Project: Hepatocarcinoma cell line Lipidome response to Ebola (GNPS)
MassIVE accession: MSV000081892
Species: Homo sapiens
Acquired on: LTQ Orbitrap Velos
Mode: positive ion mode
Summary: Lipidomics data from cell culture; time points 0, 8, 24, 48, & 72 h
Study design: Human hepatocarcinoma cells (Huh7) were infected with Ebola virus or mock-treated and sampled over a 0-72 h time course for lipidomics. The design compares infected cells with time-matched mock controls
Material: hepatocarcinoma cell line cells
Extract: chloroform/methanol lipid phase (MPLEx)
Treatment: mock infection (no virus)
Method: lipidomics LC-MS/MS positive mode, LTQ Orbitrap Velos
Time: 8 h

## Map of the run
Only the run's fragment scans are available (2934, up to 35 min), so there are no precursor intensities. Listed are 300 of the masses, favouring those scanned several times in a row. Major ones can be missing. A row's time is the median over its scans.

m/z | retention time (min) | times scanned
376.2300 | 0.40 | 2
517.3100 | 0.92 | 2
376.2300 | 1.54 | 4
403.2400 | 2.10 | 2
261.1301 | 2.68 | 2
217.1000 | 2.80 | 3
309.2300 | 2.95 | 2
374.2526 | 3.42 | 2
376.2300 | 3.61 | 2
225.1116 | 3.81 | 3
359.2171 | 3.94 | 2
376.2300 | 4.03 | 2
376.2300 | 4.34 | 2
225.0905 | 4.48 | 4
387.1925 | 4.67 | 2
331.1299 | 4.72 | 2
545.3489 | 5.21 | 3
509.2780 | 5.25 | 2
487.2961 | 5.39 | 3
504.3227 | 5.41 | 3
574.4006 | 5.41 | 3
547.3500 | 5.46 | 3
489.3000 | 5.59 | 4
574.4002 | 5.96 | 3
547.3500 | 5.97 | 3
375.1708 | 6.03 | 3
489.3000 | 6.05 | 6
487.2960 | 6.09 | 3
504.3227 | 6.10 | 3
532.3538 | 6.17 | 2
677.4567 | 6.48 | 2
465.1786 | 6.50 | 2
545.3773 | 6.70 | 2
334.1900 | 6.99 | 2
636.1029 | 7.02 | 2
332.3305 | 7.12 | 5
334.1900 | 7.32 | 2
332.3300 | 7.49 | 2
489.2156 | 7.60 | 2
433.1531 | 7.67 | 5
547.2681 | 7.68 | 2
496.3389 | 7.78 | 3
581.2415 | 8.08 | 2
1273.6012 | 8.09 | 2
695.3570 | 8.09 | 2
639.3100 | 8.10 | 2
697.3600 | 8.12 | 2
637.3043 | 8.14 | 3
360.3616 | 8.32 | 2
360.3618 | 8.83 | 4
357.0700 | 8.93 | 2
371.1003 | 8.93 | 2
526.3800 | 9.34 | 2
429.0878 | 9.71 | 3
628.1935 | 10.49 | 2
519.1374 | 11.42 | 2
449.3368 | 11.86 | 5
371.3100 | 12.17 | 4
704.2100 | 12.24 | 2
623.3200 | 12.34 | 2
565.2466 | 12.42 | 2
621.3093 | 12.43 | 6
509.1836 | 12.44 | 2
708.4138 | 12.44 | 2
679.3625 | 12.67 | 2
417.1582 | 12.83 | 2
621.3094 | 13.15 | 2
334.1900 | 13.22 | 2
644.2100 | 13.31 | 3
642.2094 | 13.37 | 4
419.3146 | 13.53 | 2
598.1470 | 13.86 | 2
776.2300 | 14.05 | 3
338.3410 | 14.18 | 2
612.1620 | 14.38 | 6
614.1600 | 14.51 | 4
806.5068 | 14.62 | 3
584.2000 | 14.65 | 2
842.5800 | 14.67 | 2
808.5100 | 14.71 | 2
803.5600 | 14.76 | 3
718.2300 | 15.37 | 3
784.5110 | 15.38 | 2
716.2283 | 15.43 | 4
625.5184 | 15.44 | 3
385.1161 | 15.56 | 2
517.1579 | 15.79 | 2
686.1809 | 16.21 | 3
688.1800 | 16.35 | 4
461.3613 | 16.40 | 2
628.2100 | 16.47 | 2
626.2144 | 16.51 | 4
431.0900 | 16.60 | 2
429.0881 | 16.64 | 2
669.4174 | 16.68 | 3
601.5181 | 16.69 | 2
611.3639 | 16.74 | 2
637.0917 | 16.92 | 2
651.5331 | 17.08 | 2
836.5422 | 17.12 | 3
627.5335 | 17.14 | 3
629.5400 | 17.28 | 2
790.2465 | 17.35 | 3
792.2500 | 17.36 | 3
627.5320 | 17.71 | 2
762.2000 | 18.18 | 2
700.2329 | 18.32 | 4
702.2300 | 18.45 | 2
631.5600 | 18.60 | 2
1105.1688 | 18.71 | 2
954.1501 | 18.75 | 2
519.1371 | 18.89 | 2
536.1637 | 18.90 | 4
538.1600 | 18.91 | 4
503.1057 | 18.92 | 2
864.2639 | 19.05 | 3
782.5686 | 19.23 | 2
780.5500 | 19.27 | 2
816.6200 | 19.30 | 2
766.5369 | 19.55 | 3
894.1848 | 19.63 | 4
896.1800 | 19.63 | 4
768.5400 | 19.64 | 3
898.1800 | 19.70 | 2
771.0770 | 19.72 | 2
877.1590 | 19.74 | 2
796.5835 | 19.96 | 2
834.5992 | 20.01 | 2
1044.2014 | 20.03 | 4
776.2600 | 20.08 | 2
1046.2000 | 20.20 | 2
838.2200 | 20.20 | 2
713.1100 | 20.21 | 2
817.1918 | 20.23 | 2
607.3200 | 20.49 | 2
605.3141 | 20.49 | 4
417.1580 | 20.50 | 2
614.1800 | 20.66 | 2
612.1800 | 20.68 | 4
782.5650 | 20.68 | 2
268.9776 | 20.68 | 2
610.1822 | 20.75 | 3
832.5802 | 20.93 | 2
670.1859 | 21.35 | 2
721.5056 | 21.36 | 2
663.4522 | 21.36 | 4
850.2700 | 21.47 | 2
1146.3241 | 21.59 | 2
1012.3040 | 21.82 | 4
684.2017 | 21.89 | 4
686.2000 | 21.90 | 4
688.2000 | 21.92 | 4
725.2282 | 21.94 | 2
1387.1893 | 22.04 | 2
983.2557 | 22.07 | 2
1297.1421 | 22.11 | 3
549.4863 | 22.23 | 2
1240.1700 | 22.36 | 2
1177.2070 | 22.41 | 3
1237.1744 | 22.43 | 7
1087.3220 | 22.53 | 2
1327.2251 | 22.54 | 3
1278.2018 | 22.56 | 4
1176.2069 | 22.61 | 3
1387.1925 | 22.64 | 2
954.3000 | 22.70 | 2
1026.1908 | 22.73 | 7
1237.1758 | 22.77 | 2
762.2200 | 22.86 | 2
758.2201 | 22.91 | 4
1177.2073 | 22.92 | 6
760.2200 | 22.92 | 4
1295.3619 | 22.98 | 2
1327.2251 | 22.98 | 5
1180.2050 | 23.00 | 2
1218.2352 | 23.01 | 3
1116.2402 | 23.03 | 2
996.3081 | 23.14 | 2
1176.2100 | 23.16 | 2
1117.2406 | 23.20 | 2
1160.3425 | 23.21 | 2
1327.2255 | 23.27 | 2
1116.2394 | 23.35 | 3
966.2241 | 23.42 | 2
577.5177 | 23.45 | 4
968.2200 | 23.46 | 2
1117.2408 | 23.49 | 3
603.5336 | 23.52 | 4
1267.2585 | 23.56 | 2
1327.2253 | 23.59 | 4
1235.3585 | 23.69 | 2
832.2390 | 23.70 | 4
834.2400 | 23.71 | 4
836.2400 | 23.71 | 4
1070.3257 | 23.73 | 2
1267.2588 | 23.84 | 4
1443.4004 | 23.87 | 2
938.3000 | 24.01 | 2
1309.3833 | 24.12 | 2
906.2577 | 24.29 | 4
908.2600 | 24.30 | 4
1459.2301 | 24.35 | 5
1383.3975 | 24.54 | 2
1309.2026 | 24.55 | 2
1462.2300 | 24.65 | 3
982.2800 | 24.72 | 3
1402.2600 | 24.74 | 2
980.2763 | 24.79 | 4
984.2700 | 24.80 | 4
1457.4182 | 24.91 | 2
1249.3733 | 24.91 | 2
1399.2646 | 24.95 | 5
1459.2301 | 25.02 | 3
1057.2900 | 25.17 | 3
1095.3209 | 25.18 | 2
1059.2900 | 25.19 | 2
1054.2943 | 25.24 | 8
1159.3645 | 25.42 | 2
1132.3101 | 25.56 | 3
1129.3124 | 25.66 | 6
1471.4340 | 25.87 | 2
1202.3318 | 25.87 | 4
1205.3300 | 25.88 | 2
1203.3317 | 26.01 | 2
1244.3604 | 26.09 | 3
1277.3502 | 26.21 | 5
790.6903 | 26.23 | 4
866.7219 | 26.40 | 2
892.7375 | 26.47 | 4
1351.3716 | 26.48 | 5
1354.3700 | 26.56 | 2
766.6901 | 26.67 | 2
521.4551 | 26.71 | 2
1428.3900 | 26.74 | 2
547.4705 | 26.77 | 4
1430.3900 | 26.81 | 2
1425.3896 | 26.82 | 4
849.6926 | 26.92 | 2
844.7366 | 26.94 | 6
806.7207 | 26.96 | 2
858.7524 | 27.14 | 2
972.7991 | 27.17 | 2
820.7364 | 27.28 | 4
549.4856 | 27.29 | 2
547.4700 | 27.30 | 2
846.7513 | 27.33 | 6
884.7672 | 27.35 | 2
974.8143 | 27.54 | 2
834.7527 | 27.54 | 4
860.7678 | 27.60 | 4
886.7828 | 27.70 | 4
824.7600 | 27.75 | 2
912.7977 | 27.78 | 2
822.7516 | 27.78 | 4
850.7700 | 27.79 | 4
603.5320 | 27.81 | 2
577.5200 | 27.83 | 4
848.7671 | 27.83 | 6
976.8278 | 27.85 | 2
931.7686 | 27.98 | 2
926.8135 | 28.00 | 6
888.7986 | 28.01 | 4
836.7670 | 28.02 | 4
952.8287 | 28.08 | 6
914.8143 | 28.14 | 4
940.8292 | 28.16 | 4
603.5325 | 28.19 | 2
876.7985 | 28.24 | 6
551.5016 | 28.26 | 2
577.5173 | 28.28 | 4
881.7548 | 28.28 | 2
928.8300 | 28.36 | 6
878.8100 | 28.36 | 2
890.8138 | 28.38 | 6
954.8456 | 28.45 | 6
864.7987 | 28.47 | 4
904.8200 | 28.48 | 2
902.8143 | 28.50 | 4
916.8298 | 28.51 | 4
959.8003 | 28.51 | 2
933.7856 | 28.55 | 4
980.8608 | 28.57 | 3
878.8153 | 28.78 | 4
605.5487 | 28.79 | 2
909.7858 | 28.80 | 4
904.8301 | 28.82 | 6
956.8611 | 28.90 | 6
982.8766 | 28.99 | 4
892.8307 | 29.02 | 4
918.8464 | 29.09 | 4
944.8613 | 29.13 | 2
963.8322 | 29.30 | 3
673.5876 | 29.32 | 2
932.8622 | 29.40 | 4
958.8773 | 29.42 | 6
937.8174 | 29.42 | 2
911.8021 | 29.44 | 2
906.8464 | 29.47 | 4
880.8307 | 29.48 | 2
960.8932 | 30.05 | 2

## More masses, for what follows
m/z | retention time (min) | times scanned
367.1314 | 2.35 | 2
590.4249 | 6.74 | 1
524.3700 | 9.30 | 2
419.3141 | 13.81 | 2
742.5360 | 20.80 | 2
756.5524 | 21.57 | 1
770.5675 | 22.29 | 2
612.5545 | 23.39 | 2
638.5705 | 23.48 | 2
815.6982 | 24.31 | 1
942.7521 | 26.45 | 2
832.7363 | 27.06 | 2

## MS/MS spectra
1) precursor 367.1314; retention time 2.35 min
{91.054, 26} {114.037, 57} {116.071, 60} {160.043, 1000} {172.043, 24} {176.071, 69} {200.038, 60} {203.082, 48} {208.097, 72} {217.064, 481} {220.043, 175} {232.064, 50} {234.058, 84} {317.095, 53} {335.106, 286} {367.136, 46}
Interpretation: Likely COC(=O)C(NC(=O)Cc1ccccc1)C1NC(C(=O)O)C(C)(C)S1 (C17H22N2O5S, [M+H]+). Estimated probability 0.72. Likely class: Carboxylic acids and derivatives.
Ranked candidates for C17H22N2O5S [M+H]+:
  COC(=O)C(NC(=O)Cc1ccccc1)C1NC(C(=O)O)C(C)(C)S1, p=72%
  none of these, p=28%
Peaks:
  114.037 C5H8NS+
  116.071 C5H10NO2+
  160.043 C6H10NO2S+
  176.071 C10H10NO2+
  200.038 C8H10NO3S+
  203.082 C11H11N2O2+
  208.097 C11H14NO3+
  220.043 C11H10NO2S+
  232.064 C9H14NO4S+
  234.058 C12H12NO2S+
  317.095 C16H17N2O3S+
  335.106 C16H19N2O4S+
  367.136 C17H23N2O5S+ precursor

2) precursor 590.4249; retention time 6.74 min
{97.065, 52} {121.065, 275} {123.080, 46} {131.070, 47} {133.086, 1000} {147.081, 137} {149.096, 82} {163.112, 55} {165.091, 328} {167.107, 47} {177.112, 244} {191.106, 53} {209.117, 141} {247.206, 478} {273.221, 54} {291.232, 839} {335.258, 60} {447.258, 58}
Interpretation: Tentatively CCCCCCCCCc1ccc(OCCOCCOCCOCCOCCOCCOCCOCCO)cc1 or a related isomer (C31H56O9, [M+NH4]+). Estimated probability 0.52.
Ranked candidates for C31H56O9 [M+NH4]+:
  CCCCCCCCCc1ccc(OCCOCCOCCOCCOCCOCCOCCOCCO)cc1, p=32%
  CCCCCCC(C)(C)c1ccc(OCCOCCOCCOCCOCCOCCOCCOCCO)cc1, p=6%
  CCC(C)CCC(CC)c1ccc(OCCOCCOCCOCCOCCOCCOCCOCCO)cc1, p=4%
  CCCCC(CCCC)c1ccc(OCCOCCOCCOCCOCCOCCOCCOCCO)cc1, p=4%
  CCCCCC(C)(CC)c1ccc(OCCOCCOCCOCCOCCOCCOCCOCCO)cc1, p=3%
  none of these, p=51%
Peaks:
  97.065 C6H9O+
  121.065 C8H9O+
  123.080 C8H11O+
  131.070 C6H11O3+
  147.081 C10H11O+
  149.096 C10H13O+
  163.112 C11H15O+
  165.091 C10H13O2+
  167.107 C10H15O2+
  191.106 C12H15O2+
  209.117 C12H17O3+
  247.206 C17H27O+
  273.221 C19H29O+
  291.232 C19H31O2+
  447.258 C22H39O9+

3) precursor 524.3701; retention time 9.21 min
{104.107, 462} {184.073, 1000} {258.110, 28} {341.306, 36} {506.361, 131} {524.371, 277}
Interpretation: Level 3: LPC 18:0 | C26H54NO7P | [M+H]+. The spectrum gives chain length, not branching or attachment site.
Peaks:
  104.107 C5H14NO+
  184.073 C5H15NO4P+
  506.361 C26H53NO6P+
  524.371 C26H55NO7P+ precursor

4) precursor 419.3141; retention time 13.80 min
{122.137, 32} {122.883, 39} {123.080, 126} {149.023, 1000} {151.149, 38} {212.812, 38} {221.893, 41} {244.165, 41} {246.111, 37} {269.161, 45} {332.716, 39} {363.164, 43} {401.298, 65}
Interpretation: Tentatively Diisononyl phthalate, CC(C)CCCCCCOC(=O)c1ccccc1C(=O)OCCCCCCC(C)C or a related isomer (C26H42O4, [M+H]+). Estimated probability 0.58. Likely class: Benzene and substituted derivatives. A better scan would help confirm this.
Peaks:
  123.080 C8H11O+
  149.023 C8H5O3+

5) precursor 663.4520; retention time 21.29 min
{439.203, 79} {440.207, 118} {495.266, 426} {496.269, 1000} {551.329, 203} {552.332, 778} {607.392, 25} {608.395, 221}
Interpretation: Likely Tris(2,4-di-tert-butylphenyl)phosphate, CC(C)(C)c1ccc(OP(=O)(Oc2ccc(C(C)(C)C)cc2C(C)(C)C)Oc2ccc(C(C)(C)C)cc2C(C)(C)C)c(C(C)(C)C)c1 (C42H63O4P, [M+H]+).

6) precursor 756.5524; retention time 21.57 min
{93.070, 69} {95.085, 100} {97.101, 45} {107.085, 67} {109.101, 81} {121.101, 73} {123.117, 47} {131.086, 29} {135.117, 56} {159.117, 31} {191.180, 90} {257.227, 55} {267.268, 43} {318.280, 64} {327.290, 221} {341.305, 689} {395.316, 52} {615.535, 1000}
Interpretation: Level 3: PE 37:3 | C42H78NO8P | [M+H]+. Sum composition; the individual chains are not resolved.
Peaks:
  93.070 C7H9+
  95.085 C7H11+
  97.101 C7H13+
  107.085 C8H11+
  109.101 C8H13+
  121.101 C9H13+
  123.117 C9H15+
  135.117 C10H15+
  191.180 C14H23+
  257.227 C19H29+
  267.268 C18H35O+
  318.280 C21H36NO+
  327.290 C20H39O3+
  341.305 C21H41O3+
  395.316 C24H43O4+
  615.535 C40H71O4+

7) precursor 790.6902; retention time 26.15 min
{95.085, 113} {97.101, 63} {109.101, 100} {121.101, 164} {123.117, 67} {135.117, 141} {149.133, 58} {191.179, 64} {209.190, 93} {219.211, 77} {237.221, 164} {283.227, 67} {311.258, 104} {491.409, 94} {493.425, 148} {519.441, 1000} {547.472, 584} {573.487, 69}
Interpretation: triacylglycerol; TG 46:3; C49H88O6; [M+NH4]+. Only the total of carbons and double bonds is known.
Peaks:
  95.085 C7H11+
  97.101 C7H13+
  109.101 C8H13+
  121.101 C9H13+
  123.117 C9H15+
  135.117 C10H15+
  149.133 C11H17+
  191.179 C14H23+
  209.190 C14H25O+
  219.211 C16H27+
  237.221 C16H29O+
  283.227 C17H31O3+
  311.258 C19H35O3+
  491.409 C31H55O4+
  493.425 C31H57O4+
  519.441 C33H59O4+
  547.472 C35H63O4+
  573.487 C37H65O4+

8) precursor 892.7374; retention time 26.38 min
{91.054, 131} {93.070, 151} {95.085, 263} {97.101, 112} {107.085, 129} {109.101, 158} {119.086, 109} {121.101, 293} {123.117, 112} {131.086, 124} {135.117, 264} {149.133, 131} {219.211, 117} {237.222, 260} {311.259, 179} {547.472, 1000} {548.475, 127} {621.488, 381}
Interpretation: Lipid: TG 54:8 (C57H94O6, [M+NH4]+).
Peaks:
  91.054 C7H7+
  93.070 C7H9+
  95.085 C7H11+
  97.101 C7H13+
  107.085 C8H11+
  109.101 C8H13+
  119.086 C9H11+
  121.101 C9H13+
  123.117 C9H15+
  131.086 C10H11+
  135.117 C10H15+
  149.133 C11H17+
  219.211 C16H27+
  237.222 C16H29O+
  311.259 C19H35O3+
  547.472 C35H63O4+
  621.488 C41H65O4+

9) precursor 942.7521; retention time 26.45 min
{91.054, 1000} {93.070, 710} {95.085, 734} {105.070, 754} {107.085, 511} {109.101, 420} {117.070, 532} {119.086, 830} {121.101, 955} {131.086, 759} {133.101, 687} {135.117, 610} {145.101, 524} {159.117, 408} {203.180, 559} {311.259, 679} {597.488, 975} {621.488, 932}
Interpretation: Level 3: TG 58:11 | C61H96O6 | [M+NH4]+.
Peaks:
  91.054 C7H7+
  93.070 C7H9+
  95.085 C7H11+
  105.070 C8H9+
  107.085 C8H11+
  109.101 C8H13+
  117.070 C9H9+
  119.086 C9H11+
  121.101 C9H13+
  131.086 C10H11+
  133.101 C10H13+
  135.117 C10H15+
  145.101 C11H13+
  159.117 C12H15+
  203.180 C15H23+
  311.259 C19H35O3+
  597.488 C39H65O4+
  621.488 C41H65O4+

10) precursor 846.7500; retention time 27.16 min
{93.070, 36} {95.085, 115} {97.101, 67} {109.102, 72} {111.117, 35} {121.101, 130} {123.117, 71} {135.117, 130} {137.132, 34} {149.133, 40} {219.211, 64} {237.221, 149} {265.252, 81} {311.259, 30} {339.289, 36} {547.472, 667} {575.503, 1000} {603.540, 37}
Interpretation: [M+NH4]+ of TG 50:3, C53H96O6 (rule-based lipid annotation).
Peaks:
  95.085 C7H11+
  97.101 C7H13+
  109.102 C8H13+
  121.101 C9H13+
  123.117 C9H15+
  135.117 C10H15+
  149.133 C11H17+
  219.211 C16H27+
  237.221 C16H29O+
  265.252 C18H33O+
  547.472 C35H63O4+
  575.503 C37H67O4+

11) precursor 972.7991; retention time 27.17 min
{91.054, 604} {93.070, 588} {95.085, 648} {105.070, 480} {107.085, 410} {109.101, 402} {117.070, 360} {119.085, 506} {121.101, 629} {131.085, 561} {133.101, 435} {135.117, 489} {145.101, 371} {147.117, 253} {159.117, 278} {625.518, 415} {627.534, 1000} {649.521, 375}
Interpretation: triacylglycerol; TG 60:10; C63H102O6; [M+NH4]+. Only the total of carbons and double bonds is known.
Peaks:
  91.054 C7H7+
  93.070 C7H9+
  95.085 C7H11+
  105.070 C8H9+
  107.085 C8H11+
  109.101 C8H13+
  117.070 C9H9+
  119.085 C9H11+
  121.101 C9H13+
  131.085 C10H11+
  133.101 C10H13+
  135.117 C10H15+
  145.101 C11H13+
  147.117 C11H15+
  159.117 C12H15+
  625.518 C41H69O4+
  627.534 C41H71O4+
  649.521 C43H69O4+

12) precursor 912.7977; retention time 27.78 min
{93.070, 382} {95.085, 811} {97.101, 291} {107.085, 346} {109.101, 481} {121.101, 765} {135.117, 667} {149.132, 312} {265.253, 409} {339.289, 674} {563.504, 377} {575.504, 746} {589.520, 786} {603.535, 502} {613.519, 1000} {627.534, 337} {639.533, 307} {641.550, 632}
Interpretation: [M+NH4]+ of TG 55:5, C58H102O6 (rule-based lipid annotation).
Peaks:
  93.070 C7H9+
  95.085 C7H11+
  97.101 C7H13+
  107.085 C8H11+
  109.101 C8H13+
  121.101 C9H13+
  135.117 C10H15+
  149.132 C11H17+
  265.253 C18H33O+
  339.289 C21H39O3+
  563.504 C36H67O4+
  575.504 C37H67O4+
  589.520 C38H69O4+
  603.535 C39H71O4+
  613.519 C40H69O4+
  627.534 C41H71O4+
  639.533 C42H71O4+
  641.550 C42H73O4+

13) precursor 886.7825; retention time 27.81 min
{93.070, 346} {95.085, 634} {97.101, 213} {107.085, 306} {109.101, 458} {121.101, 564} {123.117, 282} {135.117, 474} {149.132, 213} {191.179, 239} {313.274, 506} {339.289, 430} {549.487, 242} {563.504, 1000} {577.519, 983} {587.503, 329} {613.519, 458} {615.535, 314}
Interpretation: triacylglycerol; TG 53:4; C56H100O6; [M+NH4]+. Sum composition; the individual chains are not resolved.
Peaks:
  93.070 C7H9+
  95.085 C7H11+
  97.101 C7H13+
  107.085 C8H11+
  109.101 C8H13+
  121.101 C9H13+
  123.117 C9H15+
  135.117 C10H15+
  149.132 C11H17+
  191.179 C14H23+
  313.274 C19H37O3+
  339.289 C21H39O3+
  549.487 C35H65O4+
  563.504 C36H67O4+
  577.519 C37H69O4+
  587.503 C38H67O4+
  613.519 C40H69O4+
  615.535 C40H71O4+

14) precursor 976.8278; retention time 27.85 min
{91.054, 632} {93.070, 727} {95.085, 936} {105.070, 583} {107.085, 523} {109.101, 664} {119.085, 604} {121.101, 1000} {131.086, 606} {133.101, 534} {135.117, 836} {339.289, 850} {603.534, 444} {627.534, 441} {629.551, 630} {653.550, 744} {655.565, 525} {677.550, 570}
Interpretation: triacylglycerol; TG 60:8; C63H106O6; [M+NH4]+. Sum composition; the individual chains are not resolved.
Peaks:
  91.054 C7H7+
  93.070 C7H9+
  95.085 C7H11+
  105.070 C8H9+
  107.085 C8H11+
  109.101 C8H13+
  119.085 C9H11+
  121.101 C9H13+
  131.086 C10H11+
  133.101 C10H13+
  135.117 C10H15+
  339.289 C21H39O3+
  603.534 C39H71O4+
  627.534 C41H71O4+
  629.551 C41H73O4+
  653.550 C43H73O4+
  655.565 C43H75O4+
  677.550 C45H73O4+

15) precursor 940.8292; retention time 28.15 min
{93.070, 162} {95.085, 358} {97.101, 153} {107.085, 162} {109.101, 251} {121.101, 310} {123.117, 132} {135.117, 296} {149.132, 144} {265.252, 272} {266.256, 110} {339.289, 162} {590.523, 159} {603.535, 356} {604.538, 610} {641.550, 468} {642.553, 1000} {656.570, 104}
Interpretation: [M+NH4]+ of TG 57:5, C60H106O6 (rule-based lipid annotation). Only the total of carbons and double bonds is known.
Peaks:
  93.070 C7H9+
  95.085 C7H11+
  97.101 C7H13+
  107.085 C8H11+
  109.101 C8H13+
  121.101 C9H13+
  123.117 C9H15+
  135.117 C10H15+
  149.132 C11H17+
  265.252 C18H33O+
  339.289 C21H39O3+
  603.535 C39H71O4+
  641.550 C42H73O4+

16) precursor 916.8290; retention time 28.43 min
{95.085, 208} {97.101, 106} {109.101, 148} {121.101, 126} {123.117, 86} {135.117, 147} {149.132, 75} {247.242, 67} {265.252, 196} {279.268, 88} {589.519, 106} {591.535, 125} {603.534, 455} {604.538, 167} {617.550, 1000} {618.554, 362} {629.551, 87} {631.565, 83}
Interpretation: [M+NH4]+ of TG 55:3, C58H106O6 (rule-based lipid annotation).
Peaks:
  95.085 C7H11+
  97.101 C7H13+
  109.101 C8H13+
  121.101 C9H13+
  123.117 C9H15+
  135.117 C10H15+
  149.132 C11H17+
  247.242 C18H31+
  265.252 C18H33O+
  279.268 C19H35O+
  589.519 C38H69O4+
  591.535 C38H71O4+
  603.534 C39H71O4+
  617.550 C40H73O4+
  629.551 C41H73O4+
  631.565 C41H75O4+

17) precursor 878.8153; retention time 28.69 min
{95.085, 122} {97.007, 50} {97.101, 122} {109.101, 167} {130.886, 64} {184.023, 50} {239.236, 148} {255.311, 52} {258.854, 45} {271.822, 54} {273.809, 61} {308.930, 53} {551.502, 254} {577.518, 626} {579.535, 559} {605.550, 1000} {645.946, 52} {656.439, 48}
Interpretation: triacylglycerol; TG 52:1; C55H104O6; [M+NH4]+.
Peaks:
  95.085 C7H11+
  97.101 C7H13+
  109.101 C8H13+
  239.236 C16H31O+
  551.502 C35H67O4+
  577.518 C37H69O4+
  579.535 C37H71O4+
  605.550 C39H73O4+

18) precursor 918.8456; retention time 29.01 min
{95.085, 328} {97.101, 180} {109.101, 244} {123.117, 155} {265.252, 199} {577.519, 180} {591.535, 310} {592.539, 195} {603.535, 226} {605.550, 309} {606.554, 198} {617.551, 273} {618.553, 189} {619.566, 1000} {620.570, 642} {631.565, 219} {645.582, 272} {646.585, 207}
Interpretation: [M+NH4]+ of TG 55:2, C58H108O6 (rule-based lipid annotation). Sum composition; the individual chains are not resolved.
Peaks:
  95.085 C7H11+
  97.101 C7H13+
  109.101 C8H13+
  123.117 C9H15+
  265.252 C18H33O+
  577.519 C37H69O4+
  591.535 C38H71O4+
  603.535 C39H71O4+
  605.550 C39H73O4+
  617.551 C40H73O4+
  619.566 C40H75O4+
  631.565 C41H75O4+
  645.582 C42H77O4+

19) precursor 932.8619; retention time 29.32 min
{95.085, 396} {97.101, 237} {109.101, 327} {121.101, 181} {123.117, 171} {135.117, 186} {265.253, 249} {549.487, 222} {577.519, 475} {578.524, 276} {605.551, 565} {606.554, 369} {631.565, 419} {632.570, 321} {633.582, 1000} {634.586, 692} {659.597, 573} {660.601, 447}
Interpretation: triacylglycerol; TG 56:2; C59H110O6; [M+NH4]+. Only the total of carbons and double bonds is known.
Peaks:
  95.085 C7H11+
  97.101 C7H13+
  109.101 C8H13+
  121.101 C9H13+
  123.117 C9H15+
  135.117 C10H15+
  265.253 C18H33O+
  549.487 C35H65O4+
  577.519 C37H69O4+
  605.551 C39H73O4+
  631.565 C41H75O4+
  633.582 C41H77O4+
  659.597 C43H79O4+

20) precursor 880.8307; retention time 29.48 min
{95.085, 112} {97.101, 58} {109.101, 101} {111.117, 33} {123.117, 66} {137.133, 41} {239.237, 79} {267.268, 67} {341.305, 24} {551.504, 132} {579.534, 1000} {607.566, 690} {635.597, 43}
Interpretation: triacylglycerol; TG 52:0; C55H106O6; [M+NH4]+. Only the total of carbons and double bonds is known.
Peaks:
  95.085 C7H11+
  97.101 C7H13+
  109.101 C8H13+
  123.117 C9H15+
  137.133 C10H17+
  239.237 C16H31O+
  267.268 C18H35O+
  551.504 C35H67O4+
  579.534 C37H71O4+
  607.566 C39H75O4+
  635.597 C41H79O4+

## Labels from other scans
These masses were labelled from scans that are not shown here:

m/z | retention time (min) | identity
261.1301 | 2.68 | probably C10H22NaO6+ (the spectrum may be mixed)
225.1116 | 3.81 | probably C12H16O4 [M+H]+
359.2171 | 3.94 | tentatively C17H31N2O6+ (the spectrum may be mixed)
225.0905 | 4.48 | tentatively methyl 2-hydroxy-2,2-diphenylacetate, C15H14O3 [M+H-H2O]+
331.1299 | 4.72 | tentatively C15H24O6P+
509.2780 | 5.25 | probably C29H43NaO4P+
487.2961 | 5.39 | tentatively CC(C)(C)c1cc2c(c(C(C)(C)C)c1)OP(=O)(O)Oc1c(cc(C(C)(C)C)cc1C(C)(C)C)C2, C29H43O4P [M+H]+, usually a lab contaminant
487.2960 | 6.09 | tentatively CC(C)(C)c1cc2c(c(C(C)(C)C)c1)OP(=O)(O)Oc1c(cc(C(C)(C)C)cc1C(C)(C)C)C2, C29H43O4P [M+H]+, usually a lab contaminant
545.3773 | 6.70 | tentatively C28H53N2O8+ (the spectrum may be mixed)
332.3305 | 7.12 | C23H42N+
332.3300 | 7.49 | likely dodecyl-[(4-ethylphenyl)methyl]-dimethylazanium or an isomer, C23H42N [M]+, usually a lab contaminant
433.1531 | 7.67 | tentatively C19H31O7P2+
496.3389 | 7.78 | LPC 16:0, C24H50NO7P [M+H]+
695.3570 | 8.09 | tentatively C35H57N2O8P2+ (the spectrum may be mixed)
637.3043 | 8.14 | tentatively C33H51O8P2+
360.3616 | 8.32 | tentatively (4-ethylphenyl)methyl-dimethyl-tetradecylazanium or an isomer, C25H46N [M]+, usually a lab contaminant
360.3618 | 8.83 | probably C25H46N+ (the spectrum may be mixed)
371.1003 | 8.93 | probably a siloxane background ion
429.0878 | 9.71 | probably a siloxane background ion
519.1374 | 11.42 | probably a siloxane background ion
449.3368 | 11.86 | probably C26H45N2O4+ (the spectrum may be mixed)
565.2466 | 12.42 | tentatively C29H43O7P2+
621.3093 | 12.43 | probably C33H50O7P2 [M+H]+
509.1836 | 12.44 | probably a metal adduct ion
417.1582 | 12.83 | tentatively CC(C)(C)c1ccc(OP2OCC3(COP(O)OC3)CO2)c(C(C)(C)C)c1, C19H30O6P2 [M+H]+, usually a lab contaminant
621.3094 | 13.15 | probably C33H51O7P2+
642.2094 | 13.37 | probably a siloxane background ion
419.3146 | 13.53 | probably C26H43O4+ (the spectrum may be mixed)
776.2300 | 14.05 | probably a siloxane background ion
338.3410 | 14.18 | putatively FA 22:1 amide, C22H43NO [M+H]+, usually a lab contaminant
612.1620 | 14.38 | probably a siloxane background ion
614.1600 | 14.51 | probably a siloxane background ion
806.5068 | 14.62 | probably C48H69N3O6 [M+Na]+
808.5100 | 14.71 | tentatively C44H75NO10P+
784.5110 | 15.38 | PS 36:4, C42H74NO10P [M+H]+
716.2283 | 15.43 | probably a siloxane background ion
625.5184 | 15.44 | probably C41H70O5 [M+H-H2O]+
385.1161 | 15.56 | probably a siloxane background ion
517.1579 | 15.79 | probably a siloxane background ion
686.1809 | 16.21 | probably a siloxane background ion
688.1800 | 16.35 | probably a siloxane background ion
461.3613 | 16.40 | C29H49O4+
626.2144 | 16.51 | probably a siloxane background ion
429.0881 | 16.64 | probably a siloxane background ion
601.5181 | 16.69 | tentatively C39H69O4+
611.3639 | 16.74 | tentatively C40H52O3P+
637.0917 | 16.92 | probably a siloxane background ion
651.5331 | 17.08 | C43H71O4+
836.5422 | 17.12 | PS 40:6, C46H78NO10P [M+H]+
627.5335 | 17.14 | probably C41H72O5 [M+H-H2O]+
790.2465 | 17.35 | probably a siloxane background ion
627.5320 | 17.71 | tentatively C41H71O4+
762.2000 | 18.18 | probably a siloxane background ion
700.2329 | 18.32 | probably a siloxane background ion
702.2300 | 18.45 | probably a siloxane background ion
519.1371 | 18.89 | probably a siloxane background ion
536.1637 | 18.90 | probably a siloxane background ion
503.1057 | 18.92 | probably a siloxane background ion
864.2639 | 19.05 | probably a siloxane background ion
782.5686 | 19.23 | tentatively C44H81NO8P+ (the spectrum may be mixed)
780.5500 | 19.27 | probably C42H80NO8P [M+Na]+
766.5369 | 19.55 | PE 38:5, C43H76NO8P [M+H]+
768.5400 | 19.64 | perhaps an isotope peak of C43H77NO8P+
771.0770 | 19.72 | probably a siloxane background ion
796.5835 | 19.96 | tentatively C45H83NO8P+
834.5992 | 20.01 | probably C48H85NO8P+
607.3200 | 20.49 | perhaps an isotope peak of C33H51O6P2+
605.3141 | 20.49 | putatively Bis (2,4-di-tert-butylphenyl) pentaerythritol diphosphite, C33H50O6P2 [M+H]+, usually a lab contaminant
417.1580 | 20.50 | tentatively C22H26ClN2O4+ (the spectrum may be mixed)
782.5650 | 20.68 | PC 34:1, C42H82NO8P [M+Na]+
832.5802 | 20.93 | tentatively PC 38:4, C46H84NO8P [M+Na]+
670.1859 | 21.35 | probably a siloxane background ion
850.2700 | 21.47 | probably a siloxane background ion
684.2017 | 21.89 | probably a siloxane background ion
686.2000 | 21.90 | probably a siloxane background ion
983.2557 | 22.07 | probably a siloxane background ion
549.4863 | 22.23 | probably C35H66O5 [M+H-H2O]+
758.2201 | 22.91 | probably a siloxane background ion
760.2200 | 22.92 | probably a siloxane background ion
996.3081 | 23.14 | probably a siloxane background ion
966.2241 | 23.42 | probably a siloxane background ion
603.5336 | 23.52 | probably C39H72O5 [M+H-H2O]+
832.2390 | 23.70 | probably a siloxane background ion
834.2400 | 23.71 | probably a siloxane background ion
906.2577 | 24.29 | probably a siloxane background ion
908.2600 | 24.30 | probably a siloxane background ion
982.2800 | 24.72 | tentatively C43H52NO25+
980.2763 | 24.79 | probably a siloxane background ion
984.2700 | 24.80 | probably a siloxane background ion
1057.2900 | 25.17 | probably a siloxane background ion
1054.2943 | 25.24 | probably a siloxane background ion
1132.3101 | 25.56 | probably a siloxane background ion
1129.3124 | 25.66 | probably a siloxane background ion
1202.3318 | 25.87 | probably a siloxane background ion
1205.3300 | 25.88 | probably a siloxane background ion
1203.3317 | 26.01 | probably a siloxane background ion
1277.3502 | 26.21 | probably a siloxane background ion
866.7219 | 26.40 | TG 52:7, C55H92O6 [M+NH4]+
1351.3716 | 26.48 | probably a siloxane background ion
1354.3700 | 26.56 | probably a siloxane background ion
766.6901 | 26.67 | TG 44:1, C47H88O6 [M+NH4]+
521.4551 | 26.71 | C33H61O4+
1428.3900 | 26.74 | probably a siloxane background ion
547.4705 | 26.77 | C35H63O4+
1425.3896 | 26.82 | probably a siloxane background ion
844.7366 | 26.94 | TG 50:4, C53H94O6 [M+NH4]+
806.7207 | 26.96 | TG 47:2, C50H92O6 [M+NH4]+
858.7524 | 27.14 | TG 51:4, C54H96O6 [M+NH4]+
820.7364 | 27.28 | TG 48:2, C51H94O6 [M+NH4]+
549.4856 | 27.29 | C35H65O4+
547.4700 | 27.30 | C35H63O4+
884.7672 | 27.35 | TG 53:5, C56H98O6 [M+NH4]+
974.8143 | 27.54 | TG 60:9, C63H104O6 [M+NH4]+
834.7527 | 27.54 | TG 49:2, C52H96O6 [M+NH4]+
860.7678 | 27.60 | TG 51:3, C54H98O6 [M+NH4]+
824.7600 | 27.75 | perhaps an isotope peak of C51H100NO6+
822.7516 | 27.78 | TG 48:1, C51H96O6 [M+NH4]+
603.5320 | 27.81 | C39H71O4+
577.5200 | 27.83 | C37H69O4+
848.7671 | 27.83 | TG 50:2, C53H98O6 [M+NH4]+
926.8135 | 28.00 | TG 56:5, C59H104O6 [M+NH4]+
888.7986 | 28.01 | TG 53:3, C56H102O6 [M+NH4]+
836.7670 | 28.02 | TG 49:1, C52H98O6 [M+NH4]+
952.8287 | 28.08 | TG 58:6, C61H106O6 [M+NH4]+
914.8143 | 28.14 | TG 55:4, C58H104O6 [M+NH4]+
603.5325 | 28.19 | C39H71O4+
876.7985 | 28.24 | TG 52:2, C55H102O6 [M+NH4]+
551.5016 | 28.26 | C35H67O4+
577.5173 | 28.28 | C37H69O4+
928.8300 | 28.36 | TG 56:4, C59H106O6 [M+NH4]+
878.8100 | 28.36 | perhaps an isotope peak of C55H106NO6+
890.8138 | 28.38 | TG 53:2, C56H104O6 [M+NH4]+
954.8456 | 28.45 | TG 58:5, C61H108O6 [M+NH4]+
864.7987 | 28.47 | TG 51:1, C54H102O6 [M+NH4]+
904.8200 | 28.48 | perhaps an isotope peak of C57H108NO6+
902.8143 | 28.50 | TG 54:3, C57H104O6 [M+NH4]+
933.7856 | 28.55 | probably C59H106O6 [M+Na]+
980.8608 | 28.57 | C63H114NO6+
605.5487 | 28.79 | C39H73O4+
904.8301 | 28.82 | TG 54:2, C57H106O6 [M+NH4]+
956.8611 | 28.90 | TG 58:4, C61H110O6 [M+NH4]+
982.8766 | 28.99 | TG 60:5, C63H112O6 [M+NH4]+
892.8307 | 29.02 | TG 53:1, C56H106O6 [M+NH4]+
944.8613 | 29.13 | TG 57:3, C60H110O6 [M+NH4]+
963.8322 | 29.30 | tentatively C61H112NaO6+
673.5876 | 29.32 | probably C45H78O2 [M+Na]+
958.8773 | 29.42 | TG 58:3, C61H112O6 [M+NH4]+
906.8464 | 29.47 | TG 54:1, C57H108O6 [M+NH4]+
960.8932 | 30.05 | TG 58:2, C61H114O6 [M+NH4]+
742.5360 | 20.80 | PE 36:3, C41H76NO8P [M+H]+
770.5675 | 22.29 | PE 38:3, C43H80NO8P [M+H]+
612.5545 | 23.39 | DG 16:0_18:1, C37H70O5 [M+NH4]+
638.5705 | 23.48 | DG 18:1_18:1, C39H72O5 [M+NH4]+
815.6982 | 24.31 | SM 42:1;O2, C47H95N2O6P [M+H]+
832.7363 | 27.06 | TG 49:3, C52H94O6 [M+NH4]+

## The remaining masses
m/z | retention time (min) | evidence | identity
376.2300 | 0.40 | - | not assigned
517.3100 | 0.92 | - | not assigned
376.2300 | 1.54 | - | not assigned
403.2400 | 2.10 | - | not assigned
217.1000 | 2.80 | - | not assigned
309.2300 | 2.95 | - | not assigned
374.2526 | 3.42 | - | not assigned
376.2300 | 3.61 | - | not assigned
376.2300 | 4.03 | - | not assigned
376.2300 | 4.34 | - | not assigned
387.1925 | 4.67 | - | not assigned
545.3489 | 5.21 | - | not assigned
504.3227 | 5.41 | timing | probably [M+NH4]+ of the molecule that gives 487.2961 (C29H43O4P), usually a lab contaminant
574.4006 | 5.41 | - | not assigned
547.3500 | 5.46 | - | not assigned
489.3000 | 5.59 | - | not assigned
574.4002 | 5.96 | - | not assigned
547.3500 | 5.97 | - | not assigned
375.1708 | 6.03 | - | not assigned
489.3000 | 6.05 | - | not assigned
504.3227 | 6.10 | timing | probably [M+NH4]+ of the molecule that gives 487.2960 (C29H43O4P), usually a lab contaminant
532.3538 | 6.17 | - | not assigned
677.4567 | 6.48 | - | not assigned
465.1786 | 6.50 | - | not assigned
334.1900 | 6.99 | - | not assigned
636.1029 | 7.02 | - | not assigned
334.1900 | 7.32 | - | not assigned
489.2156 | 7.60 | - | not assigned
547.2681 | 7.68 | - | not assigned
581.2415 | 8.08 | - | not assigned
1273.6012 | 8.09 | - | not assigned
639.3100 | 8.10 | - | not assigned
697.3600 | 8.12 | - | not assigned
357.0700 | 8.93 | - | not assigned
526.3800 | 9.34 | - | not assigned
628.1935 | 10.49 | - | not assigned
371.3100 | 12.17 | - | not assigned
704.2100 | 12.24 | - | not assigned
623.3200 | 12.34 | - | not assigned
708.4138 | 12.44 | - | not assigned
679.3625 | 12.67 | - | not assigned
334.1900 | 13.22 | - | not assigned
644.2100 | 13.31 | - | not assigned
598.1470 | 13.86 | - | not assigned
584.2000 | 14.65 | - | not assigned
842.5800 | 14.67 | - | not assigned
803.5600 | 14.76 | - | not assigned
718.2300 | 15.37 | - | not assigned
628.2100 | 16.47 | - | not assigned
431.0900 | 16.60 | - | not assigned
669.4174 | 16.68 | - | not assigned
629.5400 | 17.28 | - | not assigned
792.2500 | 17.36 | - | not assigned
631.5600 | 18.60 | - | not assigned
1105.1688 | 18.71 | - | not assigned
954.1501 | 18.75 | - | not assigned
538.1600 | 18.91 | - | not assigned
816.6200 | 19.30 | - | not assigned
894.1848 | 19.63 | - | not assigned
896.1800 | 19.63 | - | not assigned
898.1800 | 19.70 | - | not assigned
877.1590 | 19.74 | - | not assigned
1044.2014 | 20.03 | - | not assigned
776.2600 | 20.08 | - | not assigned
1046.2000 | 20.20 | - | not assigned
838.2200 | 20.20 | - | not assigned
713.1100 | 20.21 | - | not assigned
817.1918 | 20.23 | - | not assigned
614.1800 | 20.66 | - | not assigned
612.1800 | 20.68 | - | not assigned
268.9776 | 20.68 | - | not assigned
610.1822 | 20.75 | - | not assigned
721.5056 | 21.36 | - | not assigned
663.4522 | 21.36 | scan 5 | likely Tris(2,4-di-tert-butylphenyl)phosphate, C42H63O4P [M+H]+, usually a lab contaminant
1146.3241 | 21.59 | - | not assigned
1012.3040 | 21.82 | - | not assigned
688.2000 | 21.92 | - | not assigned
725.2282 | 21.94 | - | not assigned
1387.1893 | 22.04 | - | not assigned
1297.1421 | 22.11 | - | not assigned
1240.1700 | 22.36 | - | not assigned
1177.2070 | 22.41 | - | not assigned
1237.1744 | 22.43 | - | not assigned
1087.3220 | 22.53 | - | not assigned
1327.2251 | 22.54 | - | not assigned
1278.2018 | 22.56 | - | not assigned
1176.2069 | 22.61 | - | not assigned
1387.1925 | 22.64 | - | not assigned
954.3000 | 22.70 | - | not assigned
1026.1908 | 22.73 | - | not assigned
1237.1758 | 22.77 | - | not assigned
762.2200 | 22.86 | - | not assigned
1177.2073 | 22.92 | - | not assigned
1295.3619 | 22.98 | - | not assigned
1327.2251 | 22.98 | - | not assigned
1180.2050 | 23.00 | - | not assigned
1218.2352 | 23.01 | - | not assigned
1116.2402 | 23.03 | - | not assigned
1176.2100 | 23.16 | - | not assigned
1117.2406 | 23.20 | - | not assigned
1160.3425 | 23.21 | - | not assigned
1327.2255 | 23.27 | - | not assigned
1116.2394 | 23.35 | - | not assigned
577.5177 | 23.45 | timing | probably [M+H-H2O]+ of the molecule that gives 612.5545 (DG 16:0_18:1)
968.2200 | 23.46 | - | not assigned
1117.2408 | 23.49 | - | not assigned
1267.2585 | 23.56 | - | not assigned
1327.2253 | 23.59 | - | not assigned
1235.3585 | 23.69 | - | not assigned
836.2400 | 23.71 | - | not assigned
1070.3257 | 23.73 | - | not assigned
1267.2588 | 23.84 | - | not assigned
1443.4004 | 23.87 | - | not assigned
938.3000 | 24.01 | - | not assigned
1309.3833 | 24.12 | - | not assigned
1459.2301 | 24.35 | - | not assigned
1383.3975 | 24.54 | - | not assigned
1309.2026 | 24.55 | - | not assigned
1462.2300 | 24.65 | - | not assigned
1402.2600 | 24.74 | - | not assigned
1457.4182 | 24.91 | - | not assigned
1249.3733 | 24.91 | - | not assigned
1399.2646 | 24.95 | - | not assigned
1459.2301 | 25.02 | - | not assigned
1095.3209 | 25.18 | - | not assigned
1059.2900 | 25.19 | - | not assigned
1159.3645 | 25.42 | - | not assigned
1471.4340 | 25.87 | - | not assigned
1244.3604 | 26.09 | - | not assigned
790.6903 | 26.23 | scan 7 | TG 46:3, C49H88O6 [M+NH4]+
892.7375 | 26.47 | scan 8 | TG 54:8, C57H94O6 [M+NH4]+
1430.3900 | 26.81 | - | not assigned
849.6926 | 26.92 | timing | probably [M+Na]+ of the molecule that gives 844.7366 (TG 50:4)
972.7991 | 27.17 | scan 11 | TG 60:10, C63H102O6 [M+NH4]+
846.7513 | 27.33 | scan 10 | TG 50:3, C53H96O6 [M+NH4]+
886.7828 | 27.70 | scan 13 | TG 53:4, C56H100O6 [M+NH4]+
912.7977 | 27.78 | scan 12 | TG 55:5, C58H102O6 [M+NH4]+
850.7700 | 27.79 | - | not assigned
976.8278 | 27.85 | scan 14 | TG 60:8, C63H106O6 [M+NH4]+
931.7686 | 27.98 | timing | probably [M+Na]+ of the molecule that gives 926.8135 (TG 56:5)
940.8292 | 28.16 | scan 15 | TG 57:5, C60H106O6 [M+NH4]+
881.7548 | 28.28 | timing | probably [M+Na]+ of the molecule that gives 876.7985 (TG 52:2)
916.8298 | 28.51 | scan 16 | TG 55:3, C58H106O6 [M+NH4]+
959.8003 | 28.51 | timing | probably [M+Na]+ of the molecule that gives 954.8456 (TG 58:5)
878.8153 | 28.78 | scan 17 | TG 52:1, C55H104O6 [M+NH4]+
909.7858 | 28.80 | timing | probably [M+Na]+ of the molecule that gives 904.8301 (TG 54:2)
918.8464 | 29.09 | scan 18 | TG 55:2, C58H108O6 [M+NH4]+
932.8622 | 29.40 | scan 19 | TG 56:2, C59H110O6 [M+NH4]+
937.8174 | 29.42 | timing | probably [M+Na]+ of the molecule that gives 932.8622 (TG 56:2)
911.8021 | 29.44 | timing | probably [M+Na]+ of the molecule that gives 906.8464 (TG 54:1)
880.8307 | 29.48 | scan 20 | TG 52:0, C55H106O6 [M+NH4]+
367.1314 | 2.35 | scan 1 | likely COC(=O)C(NC(=O)Cc1ccccc1)C1NC(C(=O)O)C(C)(C)S1, C17H22N2O5S [M+H]+
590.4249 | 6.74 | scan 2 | tentatively CCCCCCCCCc1ccc(OCCOCCOCCOCCOCCOCCOCCOCCO)cc1 or an isomer, C31H56O9 [M+NH4]+, usually a lab contaminant
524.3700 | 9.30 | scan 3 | LPC 18:0, C26H54NO7P [M+H]+
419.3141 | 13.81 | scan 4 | tentatively Diisononyl phthalate or an isomer, C26H42O4 [M+H]+, usually a lab contaminant
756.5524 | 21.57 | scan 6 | PE 37:3, C42H78NO8P [M+H]+
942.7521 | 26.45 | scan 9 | TG 58:11, C61H96O6 [M+NH4]+

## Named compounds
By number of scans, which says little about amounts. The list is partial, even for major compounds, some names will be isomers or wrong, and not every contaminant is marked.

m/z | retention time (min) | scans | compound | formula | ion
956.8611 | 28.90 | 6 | TG 58:4 | C61H110O6 | [M+NH4]+
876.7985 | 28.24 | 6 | TG 52:2 | C55H102O6 | [M+NH4]+
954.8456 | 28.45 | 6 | TG 58:5 | C61H108O6 | [M+NH4]+
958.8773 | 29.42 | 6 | TG 58:3 | C61H112O6 | [M+NH4]+
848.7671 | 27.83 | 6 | TG 50:2 | C53H98O6 | [M+NH4]+
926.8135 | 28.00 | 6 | TG 56:5 | C59H104O6 | [M+NH4]+
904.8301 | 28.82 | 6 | TG 54:2 | C57H106O6 | [M+NH4]+
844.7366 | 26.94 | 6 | TG 50:4 | C53H94O6 | [M+NH4]+
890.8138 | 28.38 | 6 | TG 53:2 | C56H104O6 | [M+NH4]+
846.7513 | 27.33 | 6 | TG 50:3 | C53H96O6 | [M+NH4]+
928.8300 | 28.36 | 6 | TG 56:4 | C59H106O6 | [M+NH4]+
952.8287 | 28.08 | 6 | TG 58:6 | C61H106O6 | [M+NH4]+
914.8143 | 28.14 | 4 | TG 55:4 | C58H104O6 | [M+NH4]+
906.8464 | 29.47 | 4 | TG 54:1 | C57H108O6 | [M+NH4]+
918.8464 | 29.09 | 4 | TG 55:2 | C58H108O6 | [M+NH4]+
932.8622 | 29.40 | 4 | TG 56:2 | C59H110O6 | [M+NH4]+
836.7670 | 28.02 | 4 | TG 49:1 | C52H98O6 | [M+NH4]+
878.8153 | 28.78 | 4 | TG 52:1 | C55H104O6 | [M+NH4]+
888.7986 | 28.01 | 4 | TG 53:3 | C56H102O6 | [M+NH4]+
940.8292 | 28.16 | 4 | TG 57:5 | C60H106O6 | [M+NH4]+
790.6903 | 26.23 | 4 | TG 46:3 | C49H88O6 | [M+NH4]+
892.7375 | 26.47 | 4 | TG 54:8 | C57H94O6 | [M+NH4]+
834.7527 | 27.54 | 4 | TG 49:2 | C52H96O6 | [M+NH4]+
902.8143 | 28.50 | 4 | TG 54:3 | C57H104O6 | [M+NH4]+
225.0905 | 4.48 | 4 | tentatively methyl 2-hydroxy-2,2-diphenylacetate | C15H14O3 | [M+H-H2O]+
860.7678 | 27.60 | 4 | TG 51:3 | C54H98O6 | [M+NH4]+
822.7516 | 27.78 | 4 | TG 48:1 | C51H96O6 | [M+NH4]+
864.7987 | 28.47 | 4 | TG 51:1 | C54H102O6 | [M+NH4]+
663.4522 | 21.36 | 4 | likely Tris(2,4-di-tert-butylphenyl)phosphate, usually a lab contaminant | C42H63O4P | [M+H]+
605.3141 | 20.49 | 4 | putatively Bis (2,4-di-tert-butylphenyl) pentaerythritol diphosphite, usually a lab contaminant | C33H50O6P2 | [M+H]+
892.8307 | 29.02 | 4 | TG 53:1 | C56H106O6 | [M+NH4]+
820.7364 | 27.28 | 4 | TG 48:2 | C51H94O6 | [M+NH4]+
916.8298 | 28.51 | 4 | TG 55:3 | C58H106O6 | [M+NH4]+
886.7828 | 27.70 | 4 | TG 53:4 | C56H100O6 | [M+NH4]+
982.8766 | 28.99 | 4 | TG 60:5 | C63H112O6 | [M+NH4]+
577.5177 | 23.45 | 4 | DG 16:0_18:1 | C37H70O5 | probably [M+H-H2O]+
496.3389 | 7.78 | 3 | LPC 16:0 | C24H50NO7P | [M+H]+
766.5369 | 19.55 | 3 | PE 38:5 | C43H76NO8P | [M+H]+
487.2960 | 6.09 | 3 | tentatively CC(C)(C)c1cc2c(c(C(C)(C)C)c1)OP(=O)(O)Oc1c(cc(C(C)(C)C)cc1C(C)(C)C)C2, usually a lab contaminant | C29H43O4P | [M+H]+
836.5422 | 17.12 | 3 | PS 40:6 | C46H78NO10P | [M+H]+
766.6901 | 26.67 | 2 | TG 44:1 | C47H88O6 | [M+NH4]+
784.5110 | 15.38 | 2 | PS 36:4 | C42H74NO10P | [M+H]+
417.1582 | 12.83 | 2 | tentatively CC(C)(C)c1ccc(OP2OCC3(COP(O)OC3)CO2)c(C(C)(C)C)c1, usually a lab contaminant | C19H30O6P2 | [M+H]+
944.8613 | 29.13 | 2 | TG 57:3 | C60H110O6 | [M+NH4]+
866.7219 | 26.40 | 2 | TG 52:7 | C55H92O6 | [M+NH4]+
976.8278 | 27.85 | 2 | TG 60:8 | C63H106O6 | [M+NH4]+
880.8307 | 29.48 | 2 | TG 52:0 | C55H106O6 | [M+NH4]+
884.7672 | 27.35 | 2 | TG 53:5 | C56H98O6 | [M+NH4]+
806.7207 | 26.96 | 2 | TG 47:2 | C50H92O6 | [M+NH4]+
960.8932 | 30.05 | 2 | TG 58:2 | C61H114O6 | [M+NH4]+
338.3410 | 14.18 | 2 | putatively FA 22:1 amide, usually a lab contaminant | C22H43NO | [M+H]+
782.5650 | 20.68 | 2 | PC 34:1 | C42H82NO8P | [M+Na]+
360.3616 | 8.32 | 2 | tentatively (4-ethylphenyl)methyl-dimethyl-tetradecylazanium or an isomer, usually a lab contaminant | C25H46N | [M]+
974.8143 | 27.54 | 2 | TG 60:9 | C63H104O6 | [M+NH4]+
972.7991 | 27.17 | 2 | TG 60:10 | C63H102O6 | [M+NH4]+
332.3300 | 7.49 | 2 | likely dodecyl-[(4-ethylphenyl)methyl]-dimethylazanium or an isomer, usually a lab contaminant | C23H42N | [M]+
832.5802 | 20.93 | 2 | tentatively PC 38:4 | C46H84NO8P | [M+Na]+
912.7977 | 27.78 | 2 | TG 55:5 | C58H102O6 | [M+NH4]+
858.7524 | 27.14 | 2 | TG 51:4 | C54H96O6 | [M+NH4]+
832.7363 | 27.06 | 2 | TG 49:3 | C52H94O6 | [M+NH4]+
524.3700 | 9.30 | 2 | LPC 18:0 | C26H54NO7P | [M+H]+
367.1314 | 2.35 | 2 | likely COC(=O)C(NC(=O)Cc1ccccc1)C1NC(C(=O)O)C(C)(C)S1 | C17H22N2O5S | [M+H]+
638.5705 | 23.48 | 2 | DG 18:1_18:1 | C39H72O5 | [M+NH4]+
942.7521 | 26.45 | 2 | TG 58:11 | C61H96O6 | [M+NH4]+
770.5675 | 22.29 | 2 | PE 38:3 | C43H80NO8P | [M+H]+
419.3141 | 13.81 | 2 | tentatively Diisononyl phthalate or an isomer, usually a lab contaminant | C26H42O4 | [M+H]+
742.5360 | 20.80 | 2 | PE 36:3 | C41H76NO8P | [M+H]+
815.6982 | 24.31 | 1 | SM 42:1;O2 | C47H95N2O6P | [M+H]+
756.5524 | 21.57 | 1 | PE 37:3 | C42H78NO8P | [M+H]+
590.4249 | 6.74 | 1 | tentatively CCCCCCCCCc1ccc(OCCOCCOCCOCCOCCOCCOCCOCCO)cc1 or an isomer, usually a lab contaminant | C31H56O9 | [M+NH4]+